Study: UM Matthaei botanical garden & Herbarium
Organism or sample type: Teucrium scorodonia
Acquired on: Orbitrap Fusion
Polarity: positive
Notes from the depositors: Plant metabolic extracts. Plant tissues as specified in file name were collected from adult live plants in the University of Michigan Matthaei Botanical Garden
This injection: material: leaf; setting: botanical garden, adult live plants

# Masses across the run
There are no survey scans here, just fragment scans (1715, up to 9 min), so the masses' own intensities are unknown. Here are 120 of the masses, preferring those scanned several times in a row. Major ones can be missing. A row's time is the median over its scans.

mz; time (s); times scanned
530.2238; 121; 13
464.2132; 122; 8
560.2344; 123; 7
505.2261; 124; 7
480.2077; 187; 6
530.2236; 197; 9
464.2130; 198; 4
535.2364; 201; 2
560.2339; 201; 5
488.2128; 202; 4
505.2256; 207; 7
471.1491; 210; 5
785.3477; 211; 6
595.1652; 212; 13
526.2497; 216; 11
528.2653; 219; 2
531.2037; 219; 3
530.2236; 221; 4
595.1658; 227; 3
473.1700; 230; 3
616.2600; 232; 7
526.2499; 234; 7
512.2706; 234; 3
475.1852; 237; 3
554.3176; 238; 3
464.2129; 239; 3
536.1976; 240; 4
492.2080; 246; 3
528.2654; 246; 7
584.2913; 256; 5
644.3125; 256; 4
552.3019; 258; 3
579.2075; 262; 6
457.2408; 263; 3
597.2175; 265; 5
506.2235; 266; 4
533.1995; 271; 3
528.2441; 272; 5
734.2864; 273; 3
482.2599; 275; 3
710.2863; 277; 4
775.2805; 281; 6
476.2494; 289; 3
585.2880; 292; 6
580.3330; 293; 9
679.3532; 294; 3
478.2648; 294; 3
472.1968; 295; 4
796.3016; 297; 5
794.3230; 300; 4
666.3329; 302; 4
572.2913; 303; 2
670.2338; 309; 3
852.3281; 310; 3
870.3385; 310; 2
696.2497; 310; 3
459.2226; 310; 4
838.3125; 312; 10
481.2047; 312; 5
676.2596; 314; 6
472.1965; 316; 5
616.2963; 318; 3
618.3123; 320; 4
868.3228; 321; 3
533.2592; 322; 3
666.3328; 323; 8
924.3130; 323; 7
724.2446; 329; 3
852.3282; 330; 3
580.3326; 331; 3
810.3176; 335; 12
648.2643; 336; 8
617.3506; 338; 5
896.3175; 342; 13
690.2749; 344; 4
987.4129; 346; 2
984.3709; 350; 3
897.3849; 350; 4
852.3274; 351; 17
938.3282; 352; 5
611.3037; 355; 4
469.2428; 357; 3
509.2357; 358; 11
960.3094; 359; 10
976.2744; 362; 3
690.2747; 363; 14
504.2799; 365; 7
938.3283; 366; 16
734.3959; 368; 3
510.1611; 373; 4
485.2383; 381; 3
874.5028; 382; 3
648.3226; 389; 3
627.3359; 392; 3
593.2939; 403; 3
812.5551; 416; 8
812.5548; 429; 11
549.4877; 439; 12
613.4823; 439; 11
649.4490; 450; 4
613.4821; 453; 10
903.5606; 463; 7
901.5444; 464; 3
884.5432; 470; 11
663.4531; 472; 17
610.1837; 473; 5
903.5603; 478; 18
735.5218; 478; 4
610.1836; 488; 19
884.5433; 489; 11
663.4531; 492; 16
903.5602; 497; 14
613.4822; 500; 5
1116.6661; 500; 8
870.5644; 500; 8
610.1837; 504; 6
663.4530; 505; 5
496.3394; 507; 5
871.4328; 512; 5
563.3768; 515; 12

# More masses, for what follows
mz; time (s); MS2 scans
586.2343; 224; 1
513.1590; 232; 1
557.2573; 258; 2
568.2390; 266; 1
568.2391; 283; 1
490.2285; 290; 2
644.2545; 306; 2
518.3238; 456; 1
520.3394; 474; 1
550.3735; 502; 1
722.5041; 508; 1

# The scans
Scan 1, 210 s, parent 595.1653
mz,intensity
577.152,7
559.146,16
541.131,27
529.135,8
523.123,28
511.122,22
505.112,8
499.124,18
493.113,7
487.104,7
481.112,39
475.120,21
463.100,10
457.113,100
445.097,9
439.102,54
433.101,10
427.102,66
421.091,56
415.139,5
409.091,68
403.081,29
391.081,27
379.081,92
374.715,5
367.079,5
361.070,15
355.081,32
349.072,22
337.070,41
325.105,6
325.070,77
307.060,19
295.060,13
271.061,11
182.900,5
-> Vicenin 2, C27H30O15, [M+H]+, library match (level 2). SMILES O=c1cc(-c2ccc(O)cc2)oc2c(C3OC(CO)C(O)C(O)C3O)c(O)c(C3OC(CO)C(O)C(O)C3O)c(O)c12 No standard was run, so an isomer is possible.
Fragment ions:
  295.060: C17H11O5+
  307.060: C18H11O5+
  325.070: C18H13O6+
  337.070: C19H13O6+
  355.081: C19H15O7+
  427.102: C22H19O9+
  445.097: C18H21O13+
  457.113: C23H21O10+
  481.112: C25H21O10+
  493.113: C26H21O10+
  499.124: C25H23O11+
  505.112: C27H21O10+
  523.123: C27H23O11+
  559.146: C27H27O13+ (loss of 2 H2O)

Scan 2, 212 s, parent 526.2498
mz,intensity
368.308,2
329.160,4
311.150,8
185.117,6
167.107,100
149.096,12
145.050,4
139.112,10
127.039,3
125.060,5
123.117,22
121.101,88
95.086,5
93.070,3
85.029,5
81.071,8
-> [M+NH4]+ of C22H36O13; a weak lead is CC(=CCOC1OC(CO)C(O)C(O)C1O)CCC=C(C)C(=O)OC1OC(CO)C(O)C(O)C1O or something close to it.
Fragment ions:
  81.071: C6H9+
  85.029: C4H5O2+
  95.086: C7H11+
  121.101: C9H13+
  123.117: C9H15+
  125.060: C7H9O2+
  139.112: C9H15O+
  149.096: C10H13O+
  167.107: C10H15O2+
  185.117: C10H17O3+
  329.160: C16H25O7+
Structure candidates for C22H36O13 [M+NH4]+, most likely first:
  CC(=CCOC1OC(CO)C(O)C(O)C1O)CCC=C(C)C(=O)OC1OC(CO)C(O)C(O)C1O: 20%
  6-O-Oleuropeoylsucrose, CC(C)(O)C1CC=C(C(=O)OCC2OC(OC3(CO)OC(CO)C(O)C3O)C(O)C(O)C2O)CC1: 3%
  something else: 77%

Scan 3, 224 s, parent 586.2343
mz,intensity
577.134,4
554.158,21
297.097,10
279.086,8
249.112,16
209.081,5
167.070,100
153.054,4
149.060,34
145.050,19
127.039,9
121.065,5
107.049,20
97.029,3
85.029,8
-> [M+NH4]+ of C23H36O16; a weak lead is CC(=O)OC1(C)CC(OC2OC(CO)C(O)C(O)C2O)C2(O)C=COC(OC3OC(CO)C(O)C(O)C3O)C12 or something close to it. Class: Prenol lipids.
Fragment ions:
  85.029: C4H5O2+
  107.049: C7H7O+
  121.065: C8H9O+
  145.050: C6H9O4+
  149.060: C9H9O2+
  167.070: C9H11O3+
  209.081: C11H13O4+
  249.112: C14H17O4+
  279.086: C14H15O6+
  297.097: C14H17O7+
Structure candidates for C23H36O16 [M+NH4]+, most likely first:
  CC(=O)OC1(C)CC(O)C2(O)C=COC(OC3OC(COC4OC(CO)C(O)C(O)C4O)C(O)C(O)C3O)C12 (in silico): 8%
  CC(=O)OC1(C)CC(OC2OC(CO)C(O)C(O)C2O)C2(O)C=COC(OC3OC(CO)C(O)C(O)C3O)C12: 8%
  something else: 84%

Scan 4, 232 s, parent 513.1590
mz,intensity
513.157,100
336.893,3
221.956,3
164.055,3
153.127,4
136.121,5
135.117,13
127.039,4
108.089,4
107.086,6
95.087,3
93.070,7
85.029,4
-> [M+Na]+ of C21H30O13; a weak lead is 6'-O-beta-D-Apiofuranosylsweroside, C=CC1C(OC2OC(COC3OCC(O)(CO)C3O)C(O)C(O)C2O)OC=C2C(=O)OCCC21 or something close to it. Class: Organooxygen compounds. A better scan would help confirm this.
Fragment ions:
  85.029: C4H5O2+
  93.070: C7H9+
  95.087: C7H11+
  107.086: C8H11+
  135.117: C10H15+
  153.127: C10H17O+
  513.157: C21H30NaO13+ (precursor)
Structure candidates for C21H30O13 [M+Na]+, most likely first:
  6'-O-beta-D-Apiofuranosylsweroside, C=CC1C(OC2OC(COC3OCC(O)(CO)C3O)C(O)C(O)C2O)OC=C2C(=O)OCCC21: 20%
  something else: 80%

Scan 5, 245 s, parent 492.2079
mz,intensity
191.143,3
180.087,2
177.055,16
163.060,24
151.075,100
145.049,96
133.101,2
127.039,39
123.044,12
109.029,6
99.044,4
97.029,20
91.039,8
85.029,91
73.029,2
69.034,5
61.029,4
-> [M+NH4]+ of C21H30O12; probably C=CCc1ccc(OC2OC(COC3OC(CO)C(O)C(O)C3O)C(O)C(O)C2O)c(O)c1 or a near isomer. Class: Organooxygen compounds.
Fragment ions:
  69.034: C4H5O+
  85.029: C4H5O2+
  91.039: C3H7O3+
  97.029: C5H5O2+
  109.029: C6H5O2+
  123.044: C7H7O2+
  145.049: C6H9O4+
  151.075: C9H11O2+
  163.060: C6H11O5+
  177.055: C10H9O3+

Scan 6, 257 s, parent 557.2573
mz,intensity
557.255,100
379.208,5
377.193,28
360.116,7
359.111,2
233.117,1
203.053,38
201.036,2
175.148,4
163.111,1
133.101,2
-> [M+Na]+ of C25H42O12; a weak lead is CC1=C(C=CC(C)OC2OC(CO)C(O)C(O)C2O)C(C)(C)CC(OC2OC(CO)C(O)C(O)C2O)C1 or something close to it. Class: Prenol lipids.
Fragment ions:
  133.101: C10H13+
  175.148: C13H19+
  203.053: C6H12NaO6+
  377.193: C19H30NaO6+
  379.208: C19H32NaO6+
  557.255: C25H42NaO12+ (precursor)

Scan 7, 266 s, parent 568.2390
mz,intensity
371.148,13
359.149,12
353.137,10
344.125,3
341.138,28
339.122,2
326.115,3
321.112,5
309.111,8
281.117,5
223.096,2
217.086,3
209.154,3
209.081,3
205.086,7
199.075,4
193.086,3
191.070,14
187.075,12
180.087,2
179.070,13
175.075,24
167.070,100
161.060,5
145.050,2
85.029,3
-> [M+NH4]+ of C27H34O12; a weak lead is Scorzonoside, COc1cc(C2Oc3c(OC)cc(C=CCO)cc3C2CO)cc(OC)c1OC1OC(CO)C(O)C(O)C1O or something close to it. Class: 2-arylbenzofuran flavonoids.
Fragment ions:
  161.060: C10H9O2+
  167.070: C9H11O3+
  175.075: C11H11O2+
  179.070: C10H11O3+
  187.075: C12H11O2+
  191.070: C11H11O3+
  205.086: C12H13O3+
  281.117: C18H17O3+
  309.111: C19H17O4+
  341.138: C20H21O5+
  359.149: C20H23O6+
  371.148: C21H23O6+
Structure candidates for C27H34O12 [M+NH4]+, most likely first:
  Scorzonoside, COc1cc(C2Oc3c(OC)cc(C=CCO)cc3C2CO)cc(OC)c1OC1OC(CO)C(O)C(O)C1O: 13%
  COc1cc(C2Oc3c(OC)cc(C=CCO)cc3C2COC2OC(CO)C(O)C(O)C2O)cc(OC)c1O: 4%
  something else: 83%

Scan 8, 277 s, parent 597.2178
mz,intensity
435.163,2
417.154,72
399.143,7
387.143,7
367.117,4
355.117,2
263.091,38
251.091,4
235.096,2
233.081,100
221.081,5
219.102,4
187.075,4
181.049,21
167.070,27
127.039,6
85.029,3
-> [M+H]+ of C28H36O14; a weak lead is COc1cc(C(=O)C2COC(c3cc(OC)c(OC4OC(CO)C(O)C(O)C4O)c(OC)c3)C2CO)cc(OC)c1O or something close to it. Class: Lignan glycosides.
Fragment ions:
  167.070: C9H11O3+
  181.049: C9H9O4+
  187.075: C12H11O2+
  221.081: C12H13O4+
  233.081: C13H13O4+
  251.091: C13H15O5+
  263.091: C14H15O5+
  387.143: C21H23O7+
  399.143: C22H23O7+
  417.154: C22H25O8+

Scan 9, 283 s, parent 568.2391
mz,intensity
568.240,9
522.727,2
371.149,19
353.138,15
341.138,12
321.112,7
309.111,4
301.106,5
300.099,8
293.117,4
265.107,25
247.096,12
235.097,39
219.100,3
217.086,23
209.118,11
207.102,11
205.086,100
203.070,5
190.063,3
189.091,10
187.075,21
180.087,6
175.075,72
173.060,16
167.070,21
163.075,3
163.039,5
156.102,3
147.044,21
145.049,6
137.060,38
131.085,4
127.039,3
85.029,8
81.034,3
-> [M+NH4]+ of C27H34O12; a weak lead is Isoeucommin A, COc1cc(C2OCC3C(c4cc(OC)c(O)c(OC)c4)OCC23)ccc1OC1OC(CO)C(O)C(O)C1O or something close to it. Class: Lignan glycosides.
Fragment ions:
  85.029: C4H5O2+
  131.085: C10H11+
  137.060: C8H9O2+
  145.049: C6H9O4+
  147.044: C9H7O2+
  163.039: C9H7O3+
  167.070: C9H11O3+
  173.060: C11H9O2+
  175.075: C11H11O2+
  180.087: C6H14NO5+
  187.075: C12H11O2+
  189.091: C12H13O2+
  203.070: C12H11O3+
  205.086: C12H13O3+
  207.102: C12H15O3+
  209.118: C12H17O3+
  217.086: C13H13O3+
  235.097: C13H15O4+
  247.096: C14H15O4+
  265.107: C14H17O5+
  293.117: C19H17O3+
  341.138: C20H21O5+
  371.149: C21H23O6+
  568.240: C27H38NO12+ (precursor)
Structure candidates for C27H34O12 [M+NH4]+, most likely first:
  Isoeucommin A, COc1cc(C2OCC3C(c4cc(OC)c(O)c(OC)c4)OCC23)ccc1OC1OC(CO)C(O)C(O)C1O: 26%
  Eucommin A, COc1cc(C2OCC3C(c4cc(OC)c(OC5OC(CO)C(O)C(O)C5O)c(OC)c4)OCC23)ccc1O: 11%
  something else: 63%

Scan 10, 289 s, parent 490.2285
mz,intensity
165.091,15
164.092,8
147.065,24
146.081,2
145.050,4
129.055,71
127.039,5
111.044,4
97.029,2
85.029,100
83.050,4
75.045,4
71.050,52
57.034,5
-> [M+NH4]+ of C22H32O11; a weak lead is Eugenol rutinoside, C=CCc1ccc(OC2OC(COC3OC(C)C(O)C(O)C3O)C(O)C(O)C2O)c(OC)c1 or something close to it.
Fragment ions:
  57.034: C3H5O+
  71.050: C4H7O+
  75.045: C3H7O2+
  83.050: C5H7O+
  85.029: C4H5O2+
  111.044: C6H7O2+
  129.055: C6H9O3+
  147.065: C6H11O4+
  164.092: C6H14NO4+
  165.091: C10H13O2+
Structure candidates for C22H32O11 [M+NH4]+, most likely first:
  Eugenol rutinoside, C=CCc1ccc(OC2OC(COC3OC(C)C(O)C(O)C3O)C(O)C(O)C2O)c(OC)c1: 35%
  something else: 65%

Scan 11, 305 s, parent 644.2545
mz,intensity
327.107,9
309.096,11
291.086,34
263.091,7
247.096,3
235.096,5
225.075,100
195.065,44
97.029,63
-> [M+NH4]+ of C29H38O15; a weak lead is COc1cc(C(=O)OCC2(O)COC(OCC3OC(OCCc4ccc(O)cc4)C(O)C(O)C3O)C2O)cc(OC)c1OC or something close to it. Class: Tannins.
Fragment ions:
  97.029: C5H5O2+
  195.065: C10H11O4+
  225.075: C11H13O5+
  235.096: C13H15O4+
  263.091: C14H15O5+
  291.086: C15H15O6+
  309.096: C15H17O7+
  327.107: C15H19O8+
Structure candidates for C29H38O15 [M+NH4]+, most likely first:
  COc1cc(C(=O)OCC2(O)COC(OCC3OC(OCCc4ccc(O)cc4)C(O)C(O)C3O)C2O)cc(OC)c1OC: 24%
  something else: 76%

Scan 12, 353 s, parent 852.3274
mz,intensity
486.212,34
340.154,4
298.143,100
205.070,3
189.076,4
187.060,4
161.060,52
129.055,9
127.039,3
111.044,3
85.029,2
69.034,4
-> Likely formula C40H53NO19 ([M+H]+, ion C40H54NO19+).
Fragment ions:
  129.055: C6H9O3+
  161.060: C10H9O2+
  187.060: C8H11O5+
  189.076: C8H13O5+
  298.143: C18H20NO3+
  340.154: C20H22NO4+
  486.212: C26H32NO8+

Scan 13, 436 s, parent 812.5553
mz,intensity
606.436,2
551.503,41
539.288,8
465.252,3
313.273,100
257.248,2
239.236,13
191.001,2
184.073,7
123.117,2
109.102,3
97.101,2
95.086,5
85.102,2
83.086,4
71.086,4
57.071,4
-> [M+NH4]+ of SQDG 16:0_16:0, C41H78O12S (rule-based lipid annotation). The spectrum gives chain length, not branching or attachment site.
Fragment ions:
  95.086: C7H11+
  239.236: C16H31O+
  313.273: C19H37O3+
  539.288: C25H47O10S+
  551.503: C35H67O4+

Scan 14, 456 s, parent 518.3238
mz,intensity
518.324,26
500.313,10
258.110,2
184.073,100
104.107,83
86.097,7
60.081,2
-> [M+H]+ of LPC 18:3, C26H48NO7P (rule-based lipid annotation). Double-bond position and branching are not determined.
Fragment ions:
  86.097: C5H12N+
  104.107: C5H14NO+
  184.073: C5H15NO4P+
  500.313: C26H47NO6P+ (loss of H2O)
  518.324: C26H49NO7P+ (precursor)

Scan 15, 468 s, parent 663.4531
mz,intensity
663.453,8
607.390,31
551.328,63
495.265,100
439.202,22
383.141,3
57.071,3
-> Neutral formula C42H63O4P ([M+H]+); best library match Tris(2,4-di-tert-butylphenyl)phosphate, SMILES CC(C)(C)c1ccc(OP(=O)(Oc2ccc(C(C)(C)C)cc2C(C)(C)C)Oc2ccc(C(C)(C)C)cc2C(C)(C)C)c(C(C)(C)C)c1.
Fragment ions:
  383.141: C22H24O4P+
  439.202: C26H32O4P+
  495.265: C30H40O4P+
  551.328: C34H48O4P+
  607.390: C38H56O4P+ (loss of C4H8)
  663.453: C42H64O4P+ (precursor)

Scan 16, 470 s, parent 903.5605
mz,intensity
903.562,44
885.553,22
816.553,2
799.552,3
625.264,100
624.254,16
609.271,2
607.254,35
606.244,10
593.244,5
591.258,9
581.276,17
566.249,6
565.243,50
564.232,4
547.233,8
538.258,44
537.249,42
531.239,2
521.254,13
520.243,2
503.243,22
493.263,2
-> [M+H]+ of C55H74N4O7; a weak lead is C=Cc1c(C)c2cc3nc(c4c5nc(cc6[nH]c(cc1[nH]2)c(C)c6CC)C(C)=C5C(=O)OC4(O)C(=O)OC)C(CCC(=O)OCC=C(C)CCCC(C)CCCC(C)CCCC(C)C)C3C or something close to it.
Fragment ions:
  537.249: C32H33N4O4+
  547.233: C33H31N4O4+
  581.276: C34H37N4O5+
  607.254: C35H35N4O6+
  625.264: C35H37N4O7+
  885.553: C55H73N4O6+ (loss of H2O)
  903.562: C55H75N4O7+ (precursor)

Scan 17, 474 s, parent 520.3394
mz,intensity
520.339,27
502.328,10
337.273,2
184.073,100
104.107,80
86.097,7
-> lysophosphatidylcholine; LPC 18:2; C26H50NO7P; [M+H]+.
Fragment ions:
  86.097: C5H12N+
  104.107: C5H14NO+
  184.073: C5H15NO4P+
  502.328: C26H49NO6P+ (loss of H2O)
  520.339: C26H51NO7P+ (precursor)

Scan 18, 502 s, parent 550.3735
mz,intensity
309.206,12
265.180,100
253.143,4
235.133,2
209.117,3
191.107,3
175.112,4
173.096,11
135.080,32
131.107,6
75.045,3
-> Tentatively CCCCOCCOCC(O)COc1ccc(C(C)(C)c2ccc(OCC(O)COCCCC)cc2)cc1 (C31H48O7, [M+NH4]+). Class: Benzene and substituted derivatives.
Fragment ions:
  131.107: C7H15O2+
  135.080: C9H11O+
  173.096: C12H13O+
  175.112: C12H15O+
  265.180: C16H25O3+
  309.206: C18H29O4+
Structure candidates for C31H48O7 [M+NH4]+, most likely first:
  CCCCOCCOCC(O)COc1ccc(C(C)(C)c2ccc(OCC(O)COCCCC)cc2)cc1: 65%
  CC(C)COCCOCC(O)COc1ccc(C(C)(C)c2ccc(OCC(O)COCC(C)C)cc2)cc1 (in silico): 3%
  something else: 32%

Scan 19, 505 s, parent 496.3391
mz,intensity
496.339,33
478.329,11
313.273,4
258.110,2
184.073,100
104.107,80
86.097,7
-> lysophosphatidylcholine; LPC 16:0; C24H50NO7P; [M+H]+.
Fragment ions:
  86.097: C5H12N+
  104.107: C5H14NO+
  184.073: C5H15NO4P+
  478.329: C24H49NO6P+ (loss of H2O)
  496.339: C24H51NO7P+ (precursor)

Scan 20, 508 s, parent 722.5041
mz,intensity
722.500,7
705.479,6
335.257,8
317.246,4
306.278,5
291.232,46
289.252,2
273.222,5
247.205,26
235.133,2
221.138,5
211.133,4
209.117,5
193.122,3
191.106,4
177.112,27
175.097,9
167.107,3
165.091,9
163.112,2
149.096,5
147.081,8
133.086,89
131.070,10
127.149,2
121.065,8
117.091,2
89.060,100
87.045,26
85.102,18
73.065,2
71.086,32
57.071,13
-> [M+NH4]+ of C37H68O12; a weak lead is CCCCCCCCCc1ccc(OCCOCCOCCOCCOCCOCCOCCOCCOCCOCCOCCO)cc1 or something close to it. Class: Phenol ethers.
Fragment ions:
  57.071: C4H9+
  71.086: C5H11+
  85.102: C6H13+
  87.045: C4H7O2+
  89.060: C4H9O2+
  121.065: C8H9O+
  131.070: C6H11O3+
  133.086: C6H13O3+
  147.081: C10H11O+
  149.096: C10H13O+
  165.091: C10H13O2+
  175.097: C8H15O4+
  177.112: C8H17O4+
  209.117: C12H17O3+
  221.138: C10H21O5+
  247.205: C17H27O+
  273.222: C19H29O+
  291.232: C19H31O2+
  705.479: C37H69O12+ (loss of NH3)
  722.500: C37H72NO12+ (precursor)
Structure candidates for C37H68O12 [M+NH4]+, most likely first:
  CCCCCCCCCc1ccc(OCCOCCOCCOCCOCCOCCOCCOCCOCCOCCOCCO)cc1: 37%
  CCCCCCC(C)(C)c1ccc(OCCOCCOCCOCCOCCOCCOCCOCCOCCOCCOCCO)cc1: 11%
  CCC(C)CCC(CC)c1ccc(OCCOCCOCCOCCOCCOCCOCCOCCOCCOCCOCCO)cc1: 6%
  something else: 46%

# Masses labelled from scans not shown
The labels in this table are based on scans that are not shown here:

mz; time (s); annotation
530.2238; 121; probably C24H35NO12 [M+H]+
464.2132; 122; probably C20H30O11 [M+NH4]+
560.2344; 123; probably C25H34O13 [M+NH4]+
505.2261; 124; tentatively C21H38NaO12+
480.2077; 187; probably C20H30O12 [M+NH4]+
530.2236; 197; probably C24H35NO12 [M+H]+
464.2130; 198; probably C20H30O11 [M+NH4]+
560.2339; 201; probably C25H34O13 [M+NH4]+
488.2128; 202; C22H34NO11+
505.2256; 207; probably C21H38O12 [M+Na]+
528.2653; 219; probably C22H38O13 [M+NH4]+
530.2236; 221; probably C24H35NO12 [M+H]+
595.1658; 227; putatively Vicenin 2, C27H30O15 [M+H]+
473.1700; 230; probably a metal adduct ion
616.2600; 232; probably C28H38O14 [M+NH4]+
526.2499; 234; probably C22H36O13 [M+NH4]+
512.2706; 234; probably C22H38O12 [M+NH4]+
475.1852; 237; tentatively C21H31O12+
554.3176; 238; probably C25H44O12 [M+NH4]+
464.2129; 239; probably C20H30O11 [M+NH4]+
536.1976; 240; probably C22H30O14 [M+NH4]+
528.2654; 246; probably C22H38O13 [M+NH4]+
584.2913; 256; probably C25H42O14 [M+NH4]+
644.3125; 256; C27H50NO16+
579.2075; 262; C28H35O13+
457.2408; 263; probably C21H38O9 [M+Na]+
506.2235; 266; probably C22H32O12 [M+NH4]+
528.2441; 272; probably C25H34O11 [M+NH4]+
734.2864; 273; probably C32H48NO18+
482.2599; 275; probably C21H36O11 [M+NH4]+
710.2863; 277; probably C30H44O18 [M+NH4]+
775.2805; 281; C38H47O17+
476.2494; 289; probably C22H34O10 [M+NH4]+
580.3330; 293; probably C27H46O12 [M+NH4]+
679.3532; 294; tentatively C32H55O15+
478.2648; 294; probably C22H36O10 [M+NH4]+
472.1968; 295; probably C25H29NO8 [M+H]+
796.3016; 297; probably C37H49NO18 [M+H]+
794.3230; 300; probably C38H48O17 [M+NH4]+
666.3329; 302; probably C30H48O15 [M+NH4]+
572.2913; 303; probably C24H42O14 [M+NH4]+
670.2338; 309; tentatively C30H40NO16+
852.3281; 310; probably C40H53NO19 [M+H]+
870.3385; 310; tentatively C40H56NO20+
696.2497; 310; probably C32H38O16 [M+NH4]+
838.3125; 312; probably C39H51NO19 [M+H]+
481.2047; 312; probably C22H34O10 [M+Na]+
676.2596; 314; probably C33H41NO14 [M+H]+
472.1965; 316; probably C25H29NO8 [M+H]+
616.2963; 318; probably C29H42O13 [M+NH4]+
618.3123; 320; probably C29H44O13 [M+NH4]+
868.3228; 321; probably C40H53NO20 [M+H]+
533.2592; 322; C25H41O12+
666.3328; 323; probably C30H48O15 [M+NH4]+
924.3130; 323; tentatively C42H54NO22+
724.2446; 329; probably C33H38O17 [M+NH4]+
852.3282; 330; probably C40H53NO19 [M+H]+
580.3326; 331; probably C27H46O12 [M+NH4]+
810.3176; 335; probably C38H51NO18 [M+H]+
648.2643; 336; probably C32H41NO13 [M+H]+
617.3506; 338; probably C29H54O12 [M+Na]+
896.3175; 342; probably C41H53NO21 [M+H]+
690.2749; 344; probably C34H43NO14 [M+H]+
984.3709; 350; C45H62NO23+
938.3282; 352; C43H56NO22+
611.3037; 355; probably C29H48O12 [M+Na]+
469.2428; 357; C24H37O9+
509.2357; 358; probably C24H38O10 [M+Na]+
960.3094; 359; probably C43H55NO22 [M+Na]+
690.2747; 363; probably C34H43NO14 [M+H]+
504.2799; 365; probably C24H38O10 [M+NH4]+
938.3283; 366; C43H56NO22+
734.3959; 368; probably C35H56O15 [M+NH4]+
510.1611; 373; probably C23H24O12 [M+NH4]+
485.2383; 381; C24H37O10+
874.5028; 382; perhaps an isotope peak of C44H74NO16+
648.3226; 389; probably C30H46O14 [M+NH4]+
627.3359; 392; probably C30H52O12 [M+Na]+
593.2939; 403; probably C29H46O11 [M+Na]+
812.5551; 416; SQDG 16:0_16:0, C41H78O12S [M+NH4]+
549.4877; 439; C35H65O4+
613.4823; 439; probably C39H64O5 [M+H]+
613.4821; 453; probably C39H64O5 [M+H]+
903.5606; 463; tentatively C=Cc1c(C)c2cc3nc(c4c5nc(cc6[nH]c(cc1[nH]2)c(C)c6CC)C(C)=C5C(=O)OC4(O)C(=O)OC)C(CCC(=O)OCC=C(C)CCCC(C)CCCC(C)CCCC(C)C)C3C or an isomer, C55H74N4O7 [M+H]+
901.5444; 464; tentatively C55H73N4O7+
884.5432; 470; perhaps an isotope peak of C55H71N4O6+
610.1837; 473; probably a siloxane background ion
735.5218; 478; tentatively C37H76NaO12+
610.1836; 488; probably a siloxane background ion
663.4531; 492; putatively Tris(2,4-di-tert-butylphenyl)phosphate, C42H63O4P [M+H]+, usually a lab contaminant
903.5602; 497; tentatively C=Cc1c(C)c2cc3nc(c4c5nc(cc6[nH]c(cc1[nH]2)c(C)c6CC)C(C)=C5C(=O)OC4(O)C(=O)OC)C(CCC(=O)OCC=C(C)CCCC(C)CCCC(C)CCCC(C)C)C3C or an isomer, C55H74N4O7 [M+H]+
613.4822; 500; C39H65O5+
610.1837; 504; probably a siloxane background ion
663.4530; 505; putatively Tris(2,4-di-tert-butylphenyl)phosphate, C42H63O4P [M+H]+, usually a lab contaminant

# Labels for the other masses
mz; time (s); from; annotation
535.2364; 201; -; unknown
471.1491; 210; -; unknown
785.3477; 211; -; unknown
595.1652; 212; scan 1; putatively Vicenin 2, C27H30O15 [M+H]+
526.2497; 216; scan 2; tentatively CC(=CCOC1OC(CO)C(O)C(O)C1O)CCC=C(C)C(=O)OC1OC(CO)C(O)C(O)C1O or an isomer, C22H36O13 [M+NH4]+
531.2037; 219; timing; probably [M+Na]+ of the molecule that gives 526.2497 (C22H36O13)
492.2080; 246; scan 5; likely C=CCc1ccc(OC2OC(COC3OC(CO)C(O)C(O)C3O)C(O)C(O)C2O)c(O)c1 or an isomer, C21H30O12 [M+NH4]+
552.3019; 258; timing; probably [M+NH4]+ of the molecule that gives 557.2573 (C25H42O12)
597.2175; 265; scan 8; tentatively COc1cc(C(=O)C2COC(c3cc(OC)c(OC4OC(CO)C(O)C(O)C4O)c(OC)c3)C2CO)cc(OC)c1O or an isomer, C28H36O14 [M+H]+
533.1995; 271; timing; probably [M+Na]+ of the molecule that gives 528.2441 (C25H34O11)
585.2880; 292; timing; probably [M+Na]+ of the molecule that gives 580.3330 (C27H46O12)
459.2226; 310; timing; probably [M+H]+ of the molecule that gives 481.2047 (C22H34O10)
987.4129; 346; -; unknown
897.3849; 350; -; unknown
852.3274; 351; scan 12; probably C40H53NO19 [M+H]+
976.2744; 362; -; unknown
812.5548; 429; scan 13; SQDG 16:0_16:0, C41H78O12S [M+NH4]+
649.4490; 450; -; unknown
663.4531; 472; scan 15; putatively Tris(2,4-di-tert-butylphenyl)phosphate, C42H63O4P [M+H]+, usually a lab contaminant
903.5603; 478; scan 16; tentatively C=Cc1c(C)c2cc3nc(c4c5nc(cc6[nH]c(cc1[nH]2)c(C)c6CC)C(C)=C5C(=O)OC4(O)C(=O)OC)C(CCC(=O)OCC=C(C)CCCC(C)CCCC(C)CCCC(C)C)C3C or an isomer, C55H74N4O7 [M+H]+
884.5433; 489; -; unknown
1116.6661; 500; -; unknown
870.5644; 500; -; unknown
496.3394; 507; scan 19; LPC 16:0, C24H50NO7P [M+H]+
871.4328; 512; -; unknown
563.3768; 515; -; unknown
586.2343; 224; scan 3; tentatively CC(=O)OC1(C)CC(OC2OC(CO)C(O)C(O)C2O)C2(O)C=COC(OC3OC(CO)C(O)C(O)C3O)C12 or an isomer, C23H36O16 [M+NH4]+
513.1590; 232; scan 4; tentatively 6'-O-beta-D-Apiofuranosylsweroside or an isomer, C21H30O13 [M+Na]+
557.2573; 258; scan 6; tentatively CC1=C(C=CC(C)OC2OC(CO)C(O)C(O)C2O)C(C)(C)CC(OC2OC(CO)C(O)C(O)C2O)C1 or an isomer, C25H42O12 [M+Na]+
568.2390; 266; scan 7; tentatively Scorzonoside or an isomer, C27H34O12 [M+NH4]+
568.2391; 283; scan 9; tentatively Isoeucommin A or an isomer, C27H34O12 [M+NH4]+
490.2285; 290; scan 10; tentatively Eugenol rutinoside or an isomer, C22H32O11 [M+NH4]+
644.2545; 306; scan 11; tentatively COc1cc(C(=O)OCC2(O)COC(OCC3OC(OCCc4ccc(O)cc4)C(O)C(O)C3O)C2O)cc(OC)c1OC or an isomer, C29H38O15 [M+NH4]+
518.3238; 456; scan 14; LPC 18:3, C26H48NO7P [M+H]+
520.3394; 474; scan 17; LPC 18:2, C26H50NO7P [M+H]+
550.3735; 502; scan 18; tentatively CCCCOCCOCC(O)COc1ccc(C(C)(C)c2ccc(OCC(O)COCCCC)cc2)cc1, C31H48O7 [M+NH4]+, usually a lab contaminant
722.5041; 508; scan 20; tentatively CCCCCCCCCc1ccc(OCCOCCOCCOCCOCCOCCOCCOCCOCCOCCOCCO)cc1 or an isomer, C37H68O12 [M+NH4]+, usually a lab contaminant

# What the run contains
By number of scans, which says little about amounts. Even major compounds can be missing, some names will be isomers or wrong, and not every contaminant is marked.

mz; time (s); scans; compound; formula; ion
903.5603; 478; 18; tentatively C=Cc1c(C)c2cc3nc(c4c5nc(cc6[nH]c(cc1[nH]2)c(C)c6CC)C(C)=C5C(=O)OC4(O)C(=O)OC)C(CCC(=O)OCC=C(C)CCCC(C)CCCC(C)CCCC(C)C)C3C or an isomer; C55H74N4O7; [M+H]+
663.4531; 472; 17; putatively Tris(2,4-di-tert-butylphenyl)phosphate, usually a lab contaminant; C42H63O4P; [M+H]+
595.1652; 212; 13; putatively Vicenin 2; C27H30O15; [M+H]+
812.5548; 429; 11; SQDG 16:0_16:0; C41H78O12S; [M+NH4]+
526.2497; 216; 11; tentatively CC(=CCOC1OC(CO)C(O)C(O)C1O)CCC=C(C)C(=O)OC1OC(CO)C(O)C(O)C1O or an isomer; C22H36O13; [M+NH4]+
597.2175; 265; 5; tentatively COc1cc(C(=O)C2COC(c3cc(OC)c(OC4OC(CO)C(O)C(O)C4O)c(OC)c3)C2CO)cc(OC)c1O or an isomer; C28H36O14; [M+H]+
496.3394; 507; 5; LPC 16:0; C24H50NO7P; [M+H]+
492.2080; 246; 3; likely C=CCc1ccc(OC2OC(COC3OC(CO)C(O)C(O)C3O)C(O)C(O)C2O)c(O)c1 or an isomer; C21H30O12; [M+NH4]+
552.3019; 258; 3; tentatively CC1=C(C=CC(C)OC2OC(CO)C(O)C(O)C2O)C(C)(C)CC(OC2OC(CO)C(O)C(O)C2O)C1 or an isomer; C25H42O12; probably [M+NH4]+
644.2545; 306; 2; tentatively COc1cc(C(=O)OCC2(O)COC(OCC3OC(OCCc4ccc(O)cc4)C(O)C(O)C3O)C2O)cc(OC)c1OC or an isomer; C29H38O15; [M+NH4]+
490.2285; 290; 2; tentatively Eugenol rutinoside or an isomer; C22H32O11; [M+NH4]+
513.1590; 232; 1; tentatively 6'-O-beta-D-Apiofuranosylsweroside or an isomer; C21H30O13; [M+Na]+
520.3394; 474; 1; LPC 18:2; C26H50NO7P; [M+H]+
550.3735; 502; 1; tentatively CCCCOCCOCC(O)COc1ccc(C(C)(C)c2ccc(OCC(O)COCCCC)cc2)cc1, usually a lab contaminant; C31H48O7; [M+NH4]+
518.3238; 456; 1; LPC 18:3; C26H48NO7P; [M+H]+
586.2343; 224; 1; tentatively CC(=O)OC1(C)CC(OC2OC(CO)C(O)C(O)C2O)C2(O)C=COC(OC3OC(CO)C(O)C(O)C3O)C12 or an isomer; C23H36O16; [M+NH4]+
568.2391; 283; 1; tentatively Isoeucommin A or an isomer; C27H34O12; [M+NH4]+
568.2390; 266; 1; tentatively Scorzonoside or an isomer; C27H34O12; [M+NH4]+
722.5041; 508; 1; tentatively CCCCCCCCCc1ccc(OCCOCCOCCOCCOCCOCCOCCOCCOCCOCCOCCO)cc1 or an isomer, usually a lab contaminant; C37H68O12; [M+NH4]+